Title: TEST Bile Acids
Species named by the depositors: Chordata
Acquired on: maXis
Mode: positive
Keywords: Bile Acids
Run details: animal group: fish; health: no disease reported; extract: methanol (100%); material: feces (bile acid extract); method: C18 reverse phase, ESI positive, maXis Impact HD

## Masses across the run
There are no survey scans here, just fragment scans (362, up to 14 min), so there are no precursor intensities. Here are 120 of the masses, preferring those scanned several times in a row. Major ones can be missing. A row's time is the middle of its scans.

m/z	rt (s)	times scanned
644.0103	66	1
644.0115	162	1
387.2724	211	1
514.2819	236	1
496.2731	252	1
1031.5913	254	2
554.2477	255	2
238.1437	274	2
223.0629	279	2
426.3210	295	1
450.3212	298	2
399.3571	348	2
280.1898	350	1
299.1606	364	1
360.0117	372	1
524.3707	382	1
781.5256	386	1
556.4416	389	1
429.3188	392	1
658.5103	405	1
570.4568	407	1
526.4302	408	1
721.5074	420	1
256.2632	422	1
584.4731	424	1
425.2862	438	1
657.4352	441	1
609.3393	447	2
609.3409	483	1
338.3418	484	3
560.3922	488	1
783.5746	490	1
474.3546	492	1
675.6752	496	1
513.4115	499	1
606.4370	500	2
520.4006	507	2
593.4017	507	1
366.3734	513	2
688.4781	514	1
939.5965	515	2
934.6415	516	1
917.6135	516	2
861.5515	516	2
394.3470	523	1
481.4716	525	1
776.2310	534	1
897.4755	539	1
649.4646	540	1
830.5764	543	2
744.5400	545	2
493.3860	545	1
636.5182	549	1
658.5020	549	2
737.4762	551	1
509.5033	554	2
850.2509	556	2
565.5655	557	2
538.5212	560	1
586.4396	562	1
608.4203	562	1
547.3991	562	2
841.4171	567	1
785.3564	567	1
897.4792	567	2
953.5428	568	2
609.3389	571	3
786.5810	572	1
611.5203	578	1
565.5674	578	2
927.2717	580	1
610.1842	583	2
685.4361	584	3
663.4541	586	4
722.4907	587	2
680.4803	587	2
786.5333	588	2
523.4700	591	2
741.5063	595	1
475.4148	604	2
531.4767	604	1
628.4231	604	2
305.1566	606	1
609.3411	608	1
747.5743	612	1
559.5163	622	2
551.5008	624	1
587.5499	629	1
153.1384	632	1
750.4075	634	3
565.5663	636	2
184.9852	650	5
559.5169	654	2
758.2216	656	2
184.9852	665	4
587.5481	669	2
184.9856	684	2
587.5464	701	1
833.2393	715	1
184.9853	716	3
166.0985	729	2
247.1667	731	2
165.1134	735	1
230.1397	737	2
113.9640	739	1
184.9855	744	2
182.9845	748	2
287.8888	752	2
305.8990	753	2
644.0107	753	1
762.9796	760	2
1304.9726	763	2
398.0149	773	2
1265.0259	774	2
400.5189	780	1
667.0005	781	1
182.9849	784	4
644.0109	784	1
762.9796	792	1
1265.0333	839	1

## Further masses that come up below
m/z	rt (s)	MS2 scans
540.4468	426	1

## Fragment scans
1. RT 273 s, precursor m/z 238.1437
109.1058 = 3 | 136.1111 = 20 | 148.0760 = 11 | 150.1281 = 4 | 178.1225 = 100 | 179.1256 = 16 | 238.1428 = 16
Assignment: Losses from the precursor: C2H4O2 to 178.1225. Ion C13H20NO3+, likely [M+H]+ of C13H19NO3; structure open. A better scan would help confirm this.

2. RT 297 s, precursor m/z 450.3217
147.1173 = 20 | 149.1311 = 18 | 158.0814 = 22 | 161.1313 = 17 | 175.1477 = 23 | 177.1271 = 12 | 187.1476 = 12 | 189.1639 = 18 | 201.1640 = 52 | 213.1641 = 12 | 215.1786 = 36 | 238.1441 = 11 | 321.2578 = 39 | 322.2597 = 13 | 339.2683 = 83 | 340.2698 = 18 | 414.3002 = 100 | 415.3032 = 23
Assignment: [M+H]+ of Glycoursodeoxycholic acid (C26H43NO5); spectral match. CC(CCC(=O)NCC(=O)O)C1CCC2C3C(O)CC4CC(O)CCC4(C)C3CCC12C The isomer glycodeoxycholic acid (CC(CCC(=O)NCC(=O)O)C1CCC2C3CCC4CC(O)CCC4(C)C3CC(O)C12C) fits about as well. Belongs to Steroids and steroid derivatives.

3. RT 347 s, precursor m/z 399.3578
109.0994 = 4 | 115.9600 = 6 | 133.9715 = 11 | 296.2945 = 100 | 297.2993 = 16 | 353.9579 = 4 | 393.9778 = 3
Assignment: [M+H]+ of C23H46N2O3; probably pendecamaine, CCCCCCCCCCCCCCCC(=O)NCCC[N+](C)(C)CC(=O)[O-] or a near isomer.

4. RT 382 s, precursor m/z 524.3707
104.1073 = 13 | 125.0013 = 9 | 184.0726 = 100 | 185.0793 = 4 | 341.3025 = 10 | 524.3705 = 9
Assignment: Level 3: LPC 18:0 | C26H54NO7P | [M+H]+.

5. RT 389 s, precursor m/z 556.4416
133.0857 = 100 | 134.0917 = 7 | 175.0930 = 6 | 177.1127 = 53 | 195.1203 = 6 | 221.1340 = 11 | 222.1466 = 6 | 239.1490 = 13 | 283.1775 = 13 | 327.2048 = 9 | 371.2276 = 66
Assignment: [M+NH4]+ of C28H58O9; a weak lead is Octaethylene glycol monododecyl ether, CCCCCCCCCCCCOCCOCCOCCOCCOCCOCCOCCOCCO or something close to it.

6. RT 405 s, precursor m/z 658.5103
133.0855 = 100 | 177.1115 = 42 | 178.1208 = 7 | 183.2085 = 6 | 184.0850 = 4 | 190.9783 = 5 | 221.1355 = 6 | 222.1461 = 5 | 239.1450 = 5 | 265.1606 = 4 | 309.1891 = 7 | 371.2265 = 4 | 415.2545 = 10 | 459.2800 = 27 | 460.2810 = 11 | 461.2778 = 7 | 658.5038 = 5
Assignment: Ion C33H72NO11+, likely [M+NH4]+ of C33H68O11; structure open.
Ranked candidates for C33H68O11 [M+NH4]+: CCCCCCCCCCCC(C)OCCOCCOCCOCCOCCOCCOCCOCCOCCOCCO 0.13; C13-Alcohol-10-ethoxylate, CCCCCCCCCCCCCOCCOCCOCCOCCOCCOCCOCCOCCOCCOCCO 0.11; none of these 0.76

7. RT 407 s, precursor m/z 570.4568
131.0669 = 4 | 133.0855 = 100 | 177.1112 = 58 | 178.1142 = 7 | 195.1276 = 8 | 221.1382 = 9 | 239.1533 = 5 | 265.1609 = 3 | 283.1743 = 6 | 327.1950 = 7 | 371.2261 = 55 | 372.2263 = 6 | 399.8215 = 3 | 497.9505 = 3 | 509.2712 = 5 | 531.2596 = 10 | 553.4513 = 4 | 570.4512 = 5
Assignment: Ion C29H64NO9+, likely [M+NH4]+ of C29H60O9; structure open. A better scan would help confirm this.
Ranked candidates for C29H60O9 [M+NH4]+: CCCCCCCCCCCC(C)OCCOCCOCCOCCOCCOCCOCCOCCO 0.14; CCCCCCCCCCCCCOCCOCCOCCOCCOCCOCCOCCOCCO 0.04; none of these 0.82

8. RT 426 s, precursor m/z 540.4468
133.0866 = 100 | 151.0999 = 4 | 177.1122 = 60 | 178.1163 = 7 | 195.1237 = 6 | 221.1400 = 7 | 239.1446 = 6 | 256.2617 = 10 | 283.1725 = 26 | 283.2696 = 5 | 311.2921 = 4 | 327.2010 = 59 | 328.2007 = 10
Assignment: [M+NH4]+ of C28H58O8; a weak lead is CCCCCCCCCCCCCCOCCOCCOCCOCCOCCOCCOCCO or something close to it. Class: Organooxygen compounds.

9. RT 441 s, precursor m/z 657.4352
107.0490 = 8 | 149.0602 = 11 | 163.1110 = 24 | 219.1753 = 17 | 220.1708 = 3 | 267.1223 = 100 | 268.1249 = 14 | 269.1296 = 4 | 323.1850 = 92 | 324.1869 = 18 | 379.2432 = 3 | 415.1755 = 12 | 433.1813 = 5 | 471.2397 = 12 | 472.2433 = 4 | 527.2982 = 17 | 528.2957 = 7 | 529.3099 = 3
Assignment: [M+H]+ of C39H60O8; best candidate, uncertain: CC(C)(C)c1cc(CCC(=O)OCC(CO)(CO)COC(=O)CCc2cc(C(C)(C)C)c(O)c(C(C)(C)C)c2)cc(C(C)(C)C)c1O. Class: Benzene and substituted derivatives.
Ranked candidates for C39H60O8 [M+H]+: CC(C)(C)c1cc(CCC(=O)OCC(CO)(CO)COC(=O)CCc2cc(C(C)(C)C)c(O)c(C(C)(C)C)c2)cc(C(C)(C)C)c1O 0.64; CC(C)(C)c1cc(CCC(=O)OCC(C)(COC(=O)CCc2cc(C(C)(C)C)c(O)c(C(C)(C)C)c2)C(O)O)cc(C(C)(C)C)c1O 0.07; none of these 0.29

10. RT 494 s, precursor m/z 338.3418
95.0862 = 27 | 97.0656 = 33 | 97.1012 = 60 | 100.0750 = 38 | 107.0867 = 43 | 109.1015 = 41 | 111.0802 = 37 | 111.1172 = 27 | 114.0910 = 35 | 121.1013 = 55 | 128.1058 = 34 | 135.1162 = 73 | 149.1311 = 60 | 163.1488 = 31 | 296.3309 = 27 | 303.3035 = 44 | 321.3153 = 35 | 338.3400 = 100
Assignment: Losses from the precursor: NH3 to 321.3153, C2H2O to 296.3309. Ion C22H44NO+, likely [M+H]+ of C22H43NO; structure open.

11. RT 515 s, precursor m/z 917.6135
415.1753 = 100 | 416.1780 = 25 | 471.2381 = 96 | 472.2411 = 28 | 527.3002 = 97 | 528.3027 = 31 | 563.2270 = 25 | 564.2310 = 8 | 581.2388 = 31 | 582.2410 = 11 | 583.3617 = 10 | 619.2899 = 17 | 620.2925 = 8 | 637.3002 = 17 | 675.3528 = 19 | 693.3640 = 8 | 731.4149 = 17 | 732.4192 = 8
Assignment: [M+H]+ of C56H84O10; best candidate, uncertain: CC(C)(C)c1cc(CCC(=O)OCC(CO)(COC(=O)CCc2cc(C(C)(C)C)c(O)c(C(C)(C)C)c2)COC(=O)CCc2cc(C(C)(C)C)c(O)c(C(C)(C)C)c2)cc(C(C)(C)C)c1O.
Ranked candidates for C56H84O10 [M+H]+: CC(C)(C)c1cc(CCC(=O)OCC(CO)(COC(=O)CCc2cc(C(C)(C)C)c(O)c(C(C)(C)C)c2)COC(=O)CCc2cc(C(C)(C)C)c(O)c(C(C)(C)C)c2)cc(C(C)(C)C)c1O 0.64; none of these 0.36

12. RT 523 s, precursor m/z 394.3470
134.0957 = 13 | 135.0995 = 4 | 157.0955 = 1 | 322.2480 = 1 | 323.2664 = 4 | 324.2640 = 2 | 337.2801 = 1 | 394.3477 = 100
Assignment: [M+H]+ of C28H43N, probably DODPA, CC(C)(C)CC(C)(C)c1ccc(Nc2ccc(C(C)(C)CC(C)(C)C)cc2)cc1. Class: Benzene and substituted derivatives. A better scan would help confirm this.
Ranked candidates for C28H43N [M+H]+: DODPA, CC(C)(C)CC(C)(C)c1ccc(Nc2ccc(C(C)(C)CC(C)(C)C)cc2)cc1 0.72; CCC(C)CC(C)(C)c1ccc(Nc2ccc(C(C)(C)CC(C)(C)C)cc2)cc1 0.08; CC(C)CCC(C)(C)c1ccc(Nc2ccc(C(C)(C)CC(C)(C)C)cc2)cc1 0.03; none of these 0.17

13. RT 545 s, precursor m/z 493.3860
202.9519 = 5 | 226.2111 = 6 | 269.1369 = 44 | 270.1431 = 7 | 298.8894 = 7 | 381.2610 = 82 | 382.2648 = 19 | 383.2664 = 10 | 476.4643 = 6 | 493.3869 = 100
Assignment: Ion C28H54NaO5+, likely [M+Na]+ of C28H54O5; structure open.
Ranked candidates for C28H54O5 [M+Na]+: 2-ethylhexyl 6-[6-(2-ethylhexoxy)-6-oxohexoxy]hexanoate, CCCCC(CC)COC(=O)CCCCCOCCCCCC(=O)OCC(CC)CCCC 0.21; CCCCC(CC)COC(=O)CC(OCC(CC)CCCC)C(=O)OCC(CC)CCCC (in silico) 0.03; none of these 0.76

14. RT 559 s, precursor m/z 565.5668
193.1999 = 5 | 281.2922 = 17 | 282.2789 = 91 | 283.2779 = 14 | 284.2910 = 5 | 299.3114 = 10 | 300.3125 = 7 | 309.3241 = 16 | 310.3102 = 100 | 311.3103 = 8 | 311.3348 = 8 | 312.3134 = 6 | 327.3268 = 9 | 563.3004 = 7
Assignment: [M+H]+ of C36H72N2O2; probably N-[2-(hexadecanoylamino)ethyl]octadecanamide, CCCCCCCCCCCCCCCCCC(=O)NCCNC(=O)CCCCCCCCCCCCCCC or a near isomer. A better scan would help confirm this.

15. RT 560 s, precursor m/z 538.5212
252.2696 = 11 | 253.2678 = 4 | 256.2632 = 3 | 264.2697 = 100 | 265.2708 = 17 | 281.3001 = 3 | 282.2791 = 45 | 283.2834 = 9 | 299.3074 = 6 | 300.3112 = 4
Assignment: [M+H]+ of Cer 18:1;O2/16:0, C34H67NO3 (rule-based lipid annotation).

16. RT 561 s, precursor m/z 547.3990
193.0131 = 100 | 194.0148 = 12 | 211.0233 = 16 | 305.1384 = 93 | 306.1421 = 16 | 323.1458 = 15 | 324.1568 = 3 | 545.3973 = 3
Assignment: Ion C33H55O6+, likely [M+H]+ of C33H54O6; structure open. Class: Benzene and substituted derivatives.
Ranked candidates for C33H54O6 [M+H]+: Tris(2-ethylhexyl)trimellitate, CCCCC(CC)COC(=O)c1ccc(C(=O)OCC(CC)CCCC)c(C(=O)OCC(CC)CCCC)c1 0.27; trioctyl benzene-1,2,4-tricarboxylate, CCCCCCCCOC(=O)c1ccc(C(=O)OCCCCCCCC)c(C(=O)OCCCCCCCC)c1 0.19; tris(6-methylheptyl) benzene-1,2,4-tricarboxylate, CC(C)CCCCCOC(=O)c1ccc(C(=O)OCCCCCC(C)C)c(C(=O)OCCCCCC(C)C)c1 0.05; trioctan-2-yl benzene-1,2,4-tricarboxylate, CCCCCCC(C)OC(=O)c1ccc(C(=O)OC(C)CCCCCC)c(C(=O)OC(C)CCCCCC)c1 0.04; none of these 0.45

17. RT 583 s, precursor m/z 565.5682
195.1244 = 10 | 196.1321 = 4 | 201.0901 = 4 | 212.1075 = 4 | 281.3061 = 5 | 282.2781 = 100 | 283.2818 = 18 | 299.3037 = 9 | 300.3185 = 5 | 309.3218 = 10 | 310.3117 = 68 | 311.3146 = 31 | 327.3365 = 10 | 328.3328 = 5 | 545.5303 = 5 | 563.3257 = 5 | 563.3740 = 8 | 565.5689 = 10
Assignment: [M+H]+ of C36H72N2O2; probably N-[2-(hexadecanoylamino)ethyl]octadecanamide, CCCCCCCCCCCCCCCCCC(=O)NCCNC(=O)CCCCCCCCCCCCCCC or a near isomer.

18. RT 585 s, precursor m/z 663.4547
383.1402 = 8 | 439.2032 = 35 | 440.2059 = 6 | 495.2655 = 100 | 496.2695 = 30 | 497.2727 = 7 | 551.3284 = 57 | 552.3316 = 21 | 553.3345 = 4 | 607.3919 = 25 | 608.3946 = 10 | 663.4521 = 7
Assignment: Tris(2,4-di-tert-butylphenyl)phosphate, C42H63O4P, [M+H]+, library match (level 2). SMILES CC(C)(C)c1ccc(OP(=O)(Oc2ccc(C(C)(C)C)cc2C(C)(C)C)Oc2ccc(C(C)(C)C)cc2C(C)(C)C)c(C(C)(C)C)c1 A positional isomer or stereoisomer could give the same spectrum. Belongs to Organic phosphoric acids and derivatives.

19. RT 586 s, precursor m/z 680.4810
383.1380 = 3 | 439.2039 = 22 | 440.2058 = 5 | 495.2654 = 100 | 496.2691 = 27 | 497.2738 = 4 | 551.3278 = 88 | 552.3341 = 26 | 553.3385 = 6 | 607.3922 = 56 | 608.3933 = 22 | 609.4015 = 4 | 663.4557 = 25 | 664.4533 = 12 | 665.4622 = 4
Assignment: Appears at about the same time as scan 18, and the two masses fit one molecule, C42H63O4P, as [M+H]+ there and [M+NH4]+ here. Losses from the precursor: NH3 to 663.4557. [M+NH4]+ of C42H63O4P, probably Tris(2,4-di-tert-butylphenyl)phosphate, CC(C)(C)c1ccc(OP(=O)(Oc2ccc(C(C)(C)C)cc2C(C)(C)C)Oc2ccc(C(C)(C)C)cc2C(C)(C)C)c(C(C)(C)C)c1. Class: Organic phosphoric acids and derivatives.
Ranked candidates for C42H63O4P [M+NH4]+: Tris(2,4-di-tert-butylphenyl)phosphate, CC(C)(C)c1ccc(OP(=O)(Oc2ccc(C(C)(C)C)cc2C(C)(C)C)Oc2ccc(C(C)(C)C)cc2C(C)(C)C)c(C(C)(C)C)c1 0.80; none of these 0.20

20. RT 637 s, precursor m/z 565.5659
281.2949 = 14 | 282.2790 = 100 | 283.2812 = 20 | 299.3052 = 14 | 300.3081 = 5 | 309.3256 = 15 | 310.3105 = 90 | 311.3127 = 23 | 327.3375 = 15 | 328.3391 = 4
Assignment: [M+H]+ of C36H72N2O2; probably N-[2-(hexadecanoylamino)ethyl]octadecanamide, CCCCCCCCCCCCCCCCCC(=O)NCCNC(=O)CCCCCCCCCCCCCCC or a near isomer. Class: Fatty Acyls.

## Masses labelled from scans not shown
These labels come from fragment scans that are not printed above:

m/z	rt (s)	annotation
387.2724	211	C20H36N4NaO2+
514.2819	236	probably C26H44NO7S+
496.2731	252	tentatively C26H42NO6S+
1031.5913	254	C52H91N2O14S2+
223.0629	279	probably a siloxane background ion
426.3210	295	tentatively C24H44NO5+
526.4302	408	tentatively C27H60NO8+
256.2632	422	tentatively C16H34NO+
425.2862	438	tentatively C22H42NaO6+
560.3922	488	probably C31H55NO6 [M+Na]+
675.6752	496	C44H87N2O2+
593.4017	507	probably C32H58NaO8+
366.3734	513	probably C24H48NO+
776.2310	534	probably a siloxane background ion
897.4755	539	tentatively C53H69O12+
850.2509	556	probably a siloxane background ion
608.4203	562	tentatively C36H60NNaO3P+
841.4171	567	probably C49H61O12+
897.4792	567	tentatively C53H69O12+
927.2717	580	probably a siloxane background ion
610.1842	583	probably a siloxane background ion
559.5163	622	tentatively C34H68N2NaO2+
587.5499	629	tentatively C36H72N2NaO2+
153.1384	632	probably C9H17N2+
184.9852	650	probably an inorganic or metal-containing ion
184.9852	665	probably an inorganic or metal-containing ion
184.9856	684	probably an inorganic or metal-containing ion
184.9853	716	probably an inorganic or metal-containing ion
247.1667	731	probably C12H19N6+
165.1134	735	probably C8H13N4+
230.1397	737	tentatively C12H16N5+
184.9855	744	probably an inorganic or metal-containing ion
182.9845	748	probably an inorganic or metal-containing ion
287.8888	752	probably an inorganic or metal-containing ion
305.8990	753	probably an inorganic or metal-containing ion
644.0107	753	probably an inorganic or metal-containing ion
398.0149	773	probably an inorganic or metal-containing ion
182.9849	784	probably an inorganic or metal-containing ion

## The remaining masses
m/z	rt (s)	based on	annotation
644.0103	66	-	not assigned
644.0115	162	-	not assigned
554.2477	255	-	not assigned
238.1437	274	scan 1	probably C13H19NO3 [M+H]+
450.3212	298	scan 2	putatively Glycoursodeoxycholic acid or an isomer, C26H43NO5 [M+H]+
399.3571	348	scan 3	likely pendecamaine or an isomer, C23H46N2O3 [M+H]+, usually a lab contaminant
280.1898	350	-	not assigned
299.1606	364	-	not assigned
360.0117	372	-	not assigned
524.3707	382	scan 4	LPC 18:0, C26H54NO7P [M+H]+
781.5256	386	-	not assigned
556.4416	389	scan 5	tentatively Octaethylene glycol monododecyl ether or an isomer, C28H58O9 [M+NH4]+, usually a lab contaminant
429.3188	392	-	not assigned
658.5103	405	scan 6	probably C33H68O11 [M+NH4]+
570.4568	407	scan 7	probably C29H60O9 [M+NH4]+
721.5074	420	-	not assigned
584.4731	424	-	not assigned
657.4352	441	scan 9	tentatively CC(C)(C)c1cc(CCC(=O)OCC(CO)(CO)COC(=O)CCc2cc(C(C)(C)C)c(O)c(C(C)(C)C)c2)cc(C(C)(C)C)c1O, C39H60O8 [M+H]+, usually a lab contaminant
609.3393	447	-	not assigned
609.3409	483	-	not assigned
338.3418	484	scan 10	probably C22H43NO [M+H]+
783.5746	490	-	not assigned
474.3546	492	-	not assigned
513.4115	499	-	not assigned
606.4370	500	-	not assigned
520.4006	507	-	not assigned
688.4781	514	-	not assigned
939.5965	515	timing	probably [M+Na]+ of the molecule that gives 917.6135 (C56H84O10), usually a lab contaminant
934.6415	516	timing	probably [M+NH4]+ of the molecule that gives 917.6135 (C56H84O10), usually a lab contaminant
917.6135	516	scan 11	tentatively CC(C)(C)c1cc(CCC(=O)OCC(CO)(COC(=O)CCc2cc(C(C)(C)C)c(O)c(C(C)(C)C)c2)COC(=O)CCc2cc(C(C)(C)C)c(O)c(C(C)(C)C)c2)cc(C(C)(C)C)c1O, C56H84O10 [M+H]+, usually a lab contaminant
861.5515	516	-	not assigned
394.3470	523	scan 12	likely DODPA, C28H43N [M+H]+, usually a lab contaminant
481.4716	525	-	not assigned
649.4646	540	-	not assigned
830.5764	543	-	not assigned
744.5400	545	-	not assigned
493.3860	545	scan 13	probably C28H54O5 [M+Na]+
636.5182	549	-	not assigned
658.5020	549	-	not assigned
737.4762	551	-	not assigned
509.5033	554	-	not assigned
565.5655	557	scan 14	likely N-[2-(hexadecanoylamino)ethyl]octadecanamide or an isomer, C36H72N2O2 [M+H]+, usually a lab contaminant
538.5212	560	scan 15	Cer 18:1;O2/16:0, C34H67NO3 [M+H]+
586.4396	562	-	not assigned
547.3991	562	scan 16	probably C33H54O6 [M+H]+
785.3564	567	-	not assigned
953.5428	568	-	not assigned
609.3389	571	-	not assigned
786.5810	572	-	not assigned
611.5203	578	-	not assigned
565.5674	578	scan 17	likely N-[2-(hexadecanoylamino)ethyl]octadecanamide or an isomer, C36H72N2O2 [M+H]+, usually a lab contaminant
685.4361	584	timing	probably [M+Na]+ of the molecule that gives 663.4541 (putatively Tris(2,4-di-tert-butylphenyl)phosphate), usually a lab contaminant
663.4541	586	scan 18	putatively Tris(2,4-di-tert-butylphenyl)phosphate, C42H63O4P [M+H]+, usually a lab contaminant
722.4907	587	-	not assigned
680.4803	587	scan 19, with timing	probably [M+NH4]+ of the molecule that gives 663.4541 (putatively Tris(2,4-di-tert-butylphenyl)phosphate), usually a lab contaminant
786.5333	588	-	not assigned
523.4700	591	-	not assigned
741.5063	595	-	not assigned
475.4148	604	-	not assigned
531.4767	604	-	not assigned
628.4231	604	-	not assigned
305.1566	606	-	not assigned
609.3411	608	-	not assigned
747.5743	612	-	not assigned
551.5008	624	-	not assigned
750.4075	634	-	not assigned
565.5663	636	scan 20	likely N-[2-(hexadecanoylamino)ethyl]octadecanamide or an isomer, C36H72N2O2 [M+H]+, usually a lab contaminant
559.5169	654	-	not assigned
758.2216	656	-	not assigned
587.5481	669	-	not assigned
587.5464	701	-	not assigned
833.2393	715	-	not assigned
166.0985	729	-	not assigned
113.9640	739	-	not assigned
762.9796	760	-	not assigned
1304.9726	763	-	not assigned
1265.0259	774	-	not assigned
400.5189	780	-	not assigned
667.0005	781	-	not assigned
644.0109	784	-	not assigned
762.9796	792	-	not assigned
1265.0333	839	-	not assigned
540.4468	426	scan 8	tentatively CCCCCCCCCCCCCCOCCOCCOCCOCCOCCOCCOCCO or an isomer, C28H58O8 [M+NH4]+, usually a lab contaminant

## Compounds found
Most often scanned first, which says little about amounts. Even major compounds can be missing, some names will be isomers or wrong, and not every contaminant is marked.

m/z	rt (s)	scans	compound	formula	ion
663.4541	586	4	putatively Tris(2,4-di-tert-butylphenyl)phosphate, usually a lab contaminant	C42H63O4P	[M+H]+
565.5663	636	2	likely N-[2-(hexadecanoylamino)ethyl]octadecanamide or an isomer, usually a lab contaminant	C36H72N2O2	[M+H]+
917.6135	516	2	tentatively CC(C)(C)c1cc(CCC(=O)OCC(CO)(COC(=O)CCc2cc(C(C)(C)C)c(O)c(C(C)(C)C)c2)COC(=O)CCc2cc(C(C)(C)C)c(O)c(C(C)(C)C)c2)cc(C(C)(C)C)c1O, usually a lab contaminant	C56H84O10	[M+H]+
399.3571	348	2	likely pendecamaine or an isomer, usually a lab contaminant	C23H46N2O3	[M+H]+
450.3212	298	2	putatively Glycoursodeoxycholic acid or an isomer	C26H43NO5	[M+H]+
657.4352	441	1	tentatively CC(C)(C)c1cc(CCC(=O)OCC(CO)(CO)COC(=O)CCc2cc(C(C)(C)C)c(O)c(C(C)(C)C)c2)cc(C(C)(C)C)c1O, usually a lab contaminant	C39H60O8	[M+H]+
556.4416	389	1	tentatively Octaethylene glycol monododecyl ether or an isomer, usually a lab contaminant	C28H58O9	[M+NH4]+
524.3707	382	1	LPC 18:0	C26H54NO7P	[M+H]+
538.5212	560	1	Cer 18:1;O2/16:0	C34H67NO3	[M+H]+
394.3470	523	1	likely DODPA, usually a lab contaminant	C28H43N	[M+H]+
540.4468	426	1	tentatively CCCCCCCCCCCCCCOCCOCCOCCOCCOCCOCCOCCO or an isomer, usually a lab contaminant	C28H58O8	[M+NH4]+